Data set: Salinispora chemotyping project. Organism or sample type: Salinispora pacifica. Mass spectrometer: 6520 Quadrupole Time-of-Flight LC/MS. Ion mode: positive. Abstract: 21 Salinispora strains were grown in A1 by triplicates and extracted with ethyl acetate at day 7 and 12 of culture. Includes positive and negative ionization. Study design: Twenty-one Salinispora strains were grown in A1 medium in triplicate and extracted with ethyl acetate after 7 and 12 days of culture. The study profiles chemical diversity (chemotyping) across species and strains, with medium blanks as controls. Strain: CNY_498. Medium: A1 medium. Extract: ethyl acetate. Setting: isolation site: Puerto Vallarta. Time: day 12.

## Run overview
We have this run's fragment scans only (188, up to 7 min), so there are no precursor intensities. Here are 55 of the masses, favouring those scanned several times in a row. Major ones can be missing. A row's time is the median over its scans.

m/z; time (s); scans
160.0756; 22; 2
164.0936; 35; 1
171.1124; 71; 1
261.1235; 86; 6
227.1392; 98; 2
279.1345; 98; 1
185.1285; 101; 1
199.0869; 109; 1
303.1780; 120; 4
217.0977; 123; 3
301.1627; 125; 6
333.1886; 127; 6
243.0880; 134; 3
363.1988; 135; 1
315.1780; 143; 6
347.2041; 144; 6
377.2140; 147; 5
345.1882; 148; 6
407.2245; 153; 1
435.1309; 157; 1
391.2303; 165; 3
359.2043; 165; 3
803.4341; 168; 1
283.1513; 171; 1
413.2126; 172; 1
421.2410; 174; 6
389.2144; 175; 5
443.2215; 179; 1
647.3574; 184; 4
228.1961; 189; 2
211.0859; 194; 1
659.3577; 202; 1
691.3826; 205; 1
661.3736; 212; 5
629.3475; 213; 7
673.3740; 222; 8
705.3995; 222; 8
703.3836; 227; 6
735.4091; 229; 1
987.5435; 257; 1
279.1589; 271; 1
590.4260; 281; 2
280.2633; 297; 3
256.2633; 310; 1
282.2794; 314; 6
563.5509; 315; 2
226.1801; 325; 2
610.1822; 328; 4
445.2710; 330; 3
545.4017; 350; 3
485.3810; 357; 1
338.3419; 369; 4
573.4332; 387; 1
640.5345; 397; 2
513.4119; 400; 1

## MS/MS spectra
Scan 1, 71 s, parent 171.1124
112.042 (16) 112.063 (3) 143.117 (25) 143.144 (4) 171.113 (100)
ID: Likely formula C8H14N2O2 ([M+H]+, ion C8H15N2O2+).
Peak assignments: 171.113 = precursor; 143.117 = C7H15N2O+ (CO lost)

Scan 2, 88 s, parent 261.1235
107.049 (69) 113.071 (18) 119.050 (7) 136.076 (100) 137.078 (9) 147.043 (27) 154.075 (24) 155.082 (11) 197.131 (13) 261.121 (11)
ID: Level 3: C14H16N2O3 | [M+H]+ | cyclo(tyrosyl-prolyl) or isomer | O=C1C(Cc2ccc(O)cc2)N=C(O)C2CCCN12.
Peak assignments: 261.121 = precursor; 147.043 = C9H7O2+; 136.076 = C8H10NO+; 119.050 = C8H7O+; 113.071 = C5H9N2O+; 107.049 = C7H7O+

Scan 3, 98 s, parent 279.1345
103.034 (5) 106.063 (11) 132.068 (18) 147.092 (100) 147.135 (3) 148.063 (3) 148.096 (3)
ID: Likely alpha-ribazole, Cc1cc2ncn(C3OC(CO)C(O)C3O)c2cc1C (C14H18N2O4, [M+H]+).
Possible structures for C14H18N2O4 [M+H]+ (probability): alpha-ribazole, Cc1cc2ncn(C3OC(CO)C(O)C3O)c2cc1C 0.80; something else 0.20
Peak assignments: 147.092 = C9H11N2+; 132.068 = C8H8N2+•

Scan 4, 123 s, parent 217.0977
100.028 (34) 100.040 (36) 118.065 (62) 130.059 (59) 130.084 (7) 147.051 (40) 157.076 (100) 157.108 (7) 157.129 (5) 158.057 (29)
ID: Likely formula C12H12N2O2 ([M+H]+, ion C12H13N2O2+).
Possible structures for C12H12N2O2 [M+H]+ (probability): N-Acetyl-beta-oxotryptamine, CC(=O)NCC(=O)c1c[nH]c2ccccc12 0.13; something else 0.87
Peak assignments: 157.076 = C10H9N2+ (C2H4O2 lost); 118.065 = C8H8N+ (C4H5NO2 lost); 100.040 = C4H6NO2+

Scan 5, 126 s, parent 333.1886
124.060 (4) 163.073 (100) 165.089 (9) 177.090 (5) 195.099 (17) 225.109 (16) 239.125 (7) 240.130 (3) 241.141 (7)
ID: Likely formula C12H24N6O5 ([M+H]+, ion C12H25N6O5+).
Possible structures for C12H24N6O5 [M+H]+ (probability): COCN(COC)c1nc(NCO)nc(N(COC)COC)n1 0.47; COCNc1nc(N(CO)COC)nc(N(COC)COC)n1 0.30; something else 0.23
Peak assignments: 241.141 = C9H17N6O2+ (C3H8O3 lost); 239.125 = C9H15N6O2+; 225.109 = C10H15N3O3+•; 195.099 = C9H13N3O2+•; 165.089 = C6H9N6+; 163.073 = C6H7N6+

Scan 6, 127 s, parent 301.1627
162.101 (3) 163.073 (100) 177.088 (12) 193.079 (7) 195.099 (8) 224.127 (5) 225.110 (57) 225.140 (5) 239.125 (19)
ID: Likely formula C11H20N6O4 ([M+H]+, ion C11H21N6O4+).
Possible structures (probability): COCNc1nc(N(CO)COC)nc(N(CO)COC)n1 as [M+H-H2O]+ 0.18; COCNc1nc(NC(C)=O)nc(N(COC)COC)n1 as [M+H]+ 0.07; COCN(CO)c1nc(NCO)nc(N(COC)COC)n1 as [M+H-H2O]+ 0.06; COCNc1nc(N(C)COC)nc(N(C=O)COC)n1 as [M+H]+ 0.04; something else 0.65
Peak assignments: 239.125 = C9H15N6O2+ (C2H6O2 lost); 225.110 = C8H13N6O2+ (C3H8O2 lost); 195.099 = C7H11N6O+; 177.088 = C6H13N2O4+; 163.073 = C6H7N6+

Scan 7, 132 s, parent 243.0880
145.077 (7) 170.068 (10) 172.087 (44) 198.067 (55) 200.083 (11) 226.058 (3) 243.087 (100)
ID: lumichrome, C12H10N4O2, [M+H]+, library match (level 2). SMILES Cc1cc2nc3[nH]c(=O)[nH]c(=O)c3nc2cc1C.
Peak assignments: 243.087 = precursor; 198.067 = C11H8N3O+ (CH3NO lost); 172.087 = C10H10N3+ (C2HNO2 lost); 145.077 = C9H9N2+ (C3H2N2O2 lost)

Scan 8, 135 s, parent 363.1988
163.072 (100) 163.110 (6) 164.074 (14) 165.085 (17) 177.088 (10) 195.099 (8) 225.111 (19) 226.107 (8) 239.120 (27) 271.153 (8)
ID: Likely formula C13H26N6O6 ([M+H]+, ion C13H27N6O6+).
Possible structures for C13H26N6O6 [M+H]+ (probability): COCN(CO)c1nc(N(CO)COC)nc(N(COC)COC)n1 0.47; COCN(COC)c1nc(N(CO)CO)nc(N(COC)COC)n1 0.21; COCN(CO)c1nc(N(COC)COC)nc(N(CO)C(C)O)n1 0.03; something else 0.29
Peak assignments: 195.099 = C7H11N6O+

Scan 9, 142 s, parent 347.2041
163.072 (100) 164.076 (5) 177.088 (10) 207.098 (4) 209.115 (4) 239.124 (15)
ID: [M+H]+ of C13H26N6O5; best candidate, uncertain: COCNc1nc(N(COC)COC)nc(N(COC)COC)n1.
Possible structures for C13H26N6O5 [M+H]+ (probability): COCNc1nc(N(COC)COC)nc(N(COC)COC)n1 0.69; something else 0.31
Peak assignments: 207.098 = C7H15N2O5+

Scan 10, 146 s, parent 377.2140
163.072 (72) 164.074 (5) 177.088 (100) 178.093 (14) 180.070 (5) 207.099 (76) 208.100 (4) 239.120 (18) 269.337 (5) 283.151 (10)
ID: Level 3: C14H28N6O6 | [M+H]+ | COCN(CO)c1nc(N(COC)COC)nc(N(COC)COC)n1 or isomer.
Peak assignments: 283.151 = C11H19N6O3+; 207.099 = C8H11N6O+; 177.088 = C7H9N6+

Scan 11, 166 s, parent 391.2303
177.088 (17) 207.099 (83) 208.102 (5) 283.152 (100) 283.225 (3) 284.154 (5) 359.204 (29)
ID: C15H30N6O6, seen as [M+H]+. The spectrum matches Hexa(methoxymethyl)melamine, COCN(COC)c1nc(N(COC)COC)nc(N(COC)COC)n1 (MSI level 2).
Peak assignments: 359.204 = C14H27N6O5+ (CH4O lost); 283.152 = C13H21N3O4+•; 207.099 = C8H11N6O+; 177.088 = C7H9N6+

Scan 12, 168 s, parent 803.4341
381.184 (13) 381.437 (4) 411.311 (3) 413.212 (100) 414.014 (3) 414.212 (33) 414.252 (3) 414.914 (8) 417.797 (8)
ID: Comes out with scan 11, and the two masses fit one molecule, C15H30N6O6, as [M+H]+ there and [2M+Na]+ here. Likely Hexa(methoxymethyl)melamine, COCN(COC)c1nc(N(COC)COC)nc(N(COC)COC)n1 (C15H30N6O6, [2M+Na]+). Likely class: Organonitrogen compounds. Another ion of the same compound would help confirm this.

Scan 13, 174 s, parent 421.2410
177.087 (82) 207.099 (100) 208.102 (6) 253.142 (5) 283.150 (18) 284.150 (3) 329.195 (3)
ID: Likely COCOCN(COC)c1nc(N(COC)COC)nc(N(COC)COC)n1 (C16H32N6O7, [M+H]+). Likely class: Organonitrogen compounds.
Possible structures for C16H32N6O7 [M+H]+ (probability): COCOCN(COC)c1nc(N(COC)COC)nc(N(COC)COC)n1 0.76; something else 0.24
Peak assignments: 283.150 = C10H23N2O7+; 207.099 = C8H11N6O+

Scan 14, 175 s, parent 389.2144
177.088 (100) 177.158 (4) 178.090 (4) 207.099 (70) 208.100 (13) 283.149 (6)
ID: Likely formula C15H28N6O6 ([M+H]+, ion C15H29N6O6+).
Possible structures for C15H28N6O6 [M+H]+ (probability): COCN(COC)c1nc(N(COC)COC)nc(N2COC(C)OC2)n1 0.10; COCN(COC)c1nc(N(COC)COC)nc(N(COC)C(C)=O)n1 (in silico) 0.03; something else 0.87
Peak assignments: 283.149 = C11H19N6O3+; 207.099 = C8H11N6O+

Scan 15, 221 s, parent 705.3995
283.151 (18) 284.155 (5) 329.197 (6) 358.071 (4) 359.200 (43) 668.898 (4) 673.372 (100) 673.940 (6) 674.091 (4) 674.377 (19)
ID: C44H51F2N4O2+ fits the precursor's mass; [M+H]+ of C44H50F2N4O2. Structure not assigned.
Peak assignments: 673.372 = C43H47F2N4O+ (CH4O lost); 359.200 = C25H27O2+; 329.197 = C18H25N4O2+; 283.151 = C16H21F2O2+

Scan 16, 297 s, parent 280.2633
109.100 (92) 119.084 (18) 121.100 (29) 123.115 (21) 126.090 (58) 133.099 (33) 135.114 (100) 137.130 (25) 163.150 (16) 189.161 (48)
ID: Likely formula C18H33NO ([M+H]+, ion C18H34NO+).

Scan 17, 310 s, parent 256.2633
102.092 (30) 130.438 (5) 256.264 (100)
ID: Likely formula C16H33NO ([M+H]+, ion C16H34NO+). This scan alone may not settle the call.
Possible structures for C16H33NO [M+H]+ (probability): Palmitamide, CCCCCCCCCCCCCCCC(N)=O 0.14; N-(2-tert-butyl-2-methylpentyl)-N-ethyl-2-methylpropanamide, CCCC(C)(CN(CC)C(=O)C(C)C)C(C)(C)C 0.03; something else 0.83
Peak assignments: 256.264 = precursor; 102.092 = C5H12NO+

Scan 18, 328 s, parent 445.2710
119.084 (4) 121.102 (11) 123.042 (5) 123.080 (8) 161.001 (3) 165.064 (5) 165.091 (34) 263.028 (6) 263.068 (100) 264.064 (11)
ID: Likely formula C23H41O6P ([M+H]+, ion C23H42O6P+).
Possible structures for C23H41O6P [M+H]+ (probability): Salinipostin C, CCCCCCCCCCCCCOP1(=O)OCC2COC(=O)C2=C(CCCC)O1 0.25; Salinipostin E, CCCCCCCCCCCCCOP1(=O)OCC2COC(=O)C2=C(CC(C)C)O1 0.20; something else 0.55
Peak assignments: 263.068 = C10H16O6P+; 165.091 = C10H13O2+; 123.080 = C8H11O+; 121.102 = C9H13+

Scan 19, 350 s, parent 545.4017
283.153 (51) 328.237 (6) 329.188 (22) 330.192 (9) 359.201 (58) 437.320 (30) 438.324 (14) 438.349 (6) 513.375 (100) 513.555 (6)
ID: Likely formula C26H52N6O6 ([M+H]+, ion C26H53N6O6+).
Possible structures for C26H52N6O6 [M+H]+ (probability): CCCCCCCCCCCCOCN(COC)c1nc(N(COC)COC)nc(N(COC)COC)n1 (in silico) 0.21; something else 0.79
Peak assignments: 513.375 = C25H49N6O5+ (CH4O lost); 359.201 = C14H27N6O5+

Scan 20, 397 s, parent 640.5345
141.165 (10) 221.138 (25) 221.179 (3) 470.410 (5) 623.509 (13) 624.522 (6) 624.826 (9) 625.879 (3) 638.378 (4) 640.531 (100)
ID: Tentatively CCCCCCCCCCCCCCCCCCOCCOCCOCCOCCOCCOCCOCCOCCO or a related isomer (C34H70O9, [M+NH4]+). This scan alone may not settle the call.
Peak assignments: 640.531 = precursor; 623.509 = C34H71O9+ (NH3 lost); 221.179 = C14H23NO+•

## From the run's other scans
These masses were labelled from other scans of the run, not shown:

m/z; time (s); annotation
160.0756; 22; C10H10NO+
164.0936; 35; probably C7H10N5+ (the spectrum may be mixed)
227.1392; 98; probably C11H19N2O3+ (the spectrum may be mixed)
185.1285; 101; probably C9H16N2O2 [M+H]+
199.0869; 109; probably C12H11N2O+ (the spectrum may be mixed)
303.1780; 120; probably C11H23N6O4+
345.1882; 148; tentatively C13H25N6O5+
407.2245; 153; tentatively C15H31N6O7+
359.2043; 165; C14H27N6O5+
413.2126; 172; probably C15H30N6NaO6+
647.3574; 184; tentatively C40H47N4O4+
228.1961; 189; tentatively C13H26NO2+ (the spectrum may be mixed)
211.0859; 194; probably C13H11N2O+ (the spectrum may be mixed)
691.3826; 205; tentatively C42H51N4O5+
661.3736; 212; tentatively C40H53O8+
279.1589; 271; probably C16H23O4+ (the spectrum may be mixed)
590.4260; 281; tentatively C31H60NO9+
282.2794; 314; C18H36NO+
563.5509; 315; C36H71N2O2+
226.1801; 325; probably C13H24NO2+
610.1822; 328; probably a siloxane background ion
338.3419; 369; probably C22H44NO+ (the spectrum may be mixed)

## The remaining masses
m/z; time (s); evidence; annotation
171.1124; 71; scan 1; probably C8H14N2O2 [M+H]+
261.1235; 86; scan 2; tentatively cyclo(tyrosyl-prolyl) or an isomer, C14H16N2O3 [M+H]+
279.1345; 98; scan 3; likely alpha-ribazole, C14H18N2O4 [M+H]+
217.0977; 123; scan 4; probably C12H12N2O2 [M+H]+
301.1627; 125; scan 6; probably C11H20N6O4 [M+H]+
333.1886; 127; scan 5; probably C12H24N6O5 [M+H]+
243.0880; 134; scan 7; putatively lumichrome, C12H10N4O2 [M+H]+
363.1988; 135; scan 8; probably C13H26N6O6 [M+H]+
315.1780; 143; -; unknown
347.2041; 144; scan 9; tentatively COCNc1nc(N(COC)COC)nc(N(COC)COC)n1, C13H26N6O5 [M+H]+, usually a lab contaminant
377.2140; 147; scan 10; tentatively COCN(CO)c1nc(N(COC)COC)nc(N(COC)COC)n1 or an isomer, C14H28N6O6 [M+H]+, usually a lab contaminant
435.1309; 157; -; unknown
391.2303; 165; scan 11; putatively Hexa(methoxymethyl)melamine, C15H30N6O6 [M+H]+, usually a lab contaminant
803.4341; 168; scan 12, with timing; probably [2M+Na]+ of the molecule that gives 391.2303 (putatively Hexa(methoxymethyl)melamine), usually a lab contaminant
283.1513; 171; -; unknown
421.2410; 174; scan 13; likely COCOCN(COC)c1nc(N(COC)COC)nc(N(COC)COC)n1, C16H32N6O7 [M+H]+, usually a lab contaminant
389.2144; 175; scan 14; probably C15H28N6O6 [M+H]+
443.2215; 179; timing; probably [M+Na]+ of the molecule that gives 421.2410 (likely COCOCN(COC)c1nc(N(COC)COC)nc(N(COC)COC)n1), usually a lab contaminant
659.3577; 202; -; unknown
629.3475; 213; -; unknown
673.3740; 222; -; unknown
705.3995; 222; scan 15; probably C44H50F2N4O2 [M+H]+
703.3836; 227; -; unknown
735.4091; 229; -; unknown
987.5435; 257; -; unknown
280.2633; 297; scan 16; probably C18H33NO [M+H]+
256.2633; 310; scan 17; probably C16H33NO [M+H]+
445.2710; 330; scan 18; probably C23H41O6P [M+H]+
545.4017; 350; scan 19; probably C26H52N6O6 [M+H]+
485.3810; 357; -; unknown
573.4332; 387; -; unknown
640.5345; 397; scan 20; tentatively CCCCCCCCCCCCCCCCCCOCCOCCOCCOCCOCCOCCOCCOCCO or an isomer, C34H70O9 [M+NH4]+, usually a lab contaminant
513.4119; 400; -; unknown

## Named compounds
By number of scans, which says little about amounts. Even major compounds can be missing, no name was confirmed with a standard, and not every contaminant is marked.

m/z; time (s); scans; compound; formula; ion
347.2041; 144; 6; tentatively COCNc1nc(N(COC)COC)nc(N(COC)COC)n1, usually a lab contaminant; C13H26N6O5; [M+H]+
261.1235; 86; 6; tentatively cyclo(tyrosyl-prolyl) or an isomer; C14H16N2O3; [M+H]+
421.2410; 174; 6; likely COCOCN(COC)c1nc(N(COC)COC)nc(N(COC)COC)n1, usually a lab contaminant; C16H32N6O7; [M+H]+
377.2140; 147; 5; tentatively COCN(CO)c1nc(N(COC)COC)nc(N(COC)COC)n1 or an isomer, usually a lab contaminant; C14H28N6O6; [M+H]+
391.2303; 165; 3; putatively Hexa(methoxymethyl)melamine, usually a lab contaminant; C15H30N6O6; [M+H]+
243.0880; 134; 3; putatively lumichrome; C12H10N4O2; [M+H]+
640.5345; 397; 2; tentatively CCCCCCCCCCCCCCCCCCOCCOCCOCCOCCOCCOCCOCCOCCO or an isomer, usually a lab contaminant; C34H70O9; [M+NH4]+
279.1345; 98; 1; likely alpha-ribazole; C14H18N2O4; [M+H]+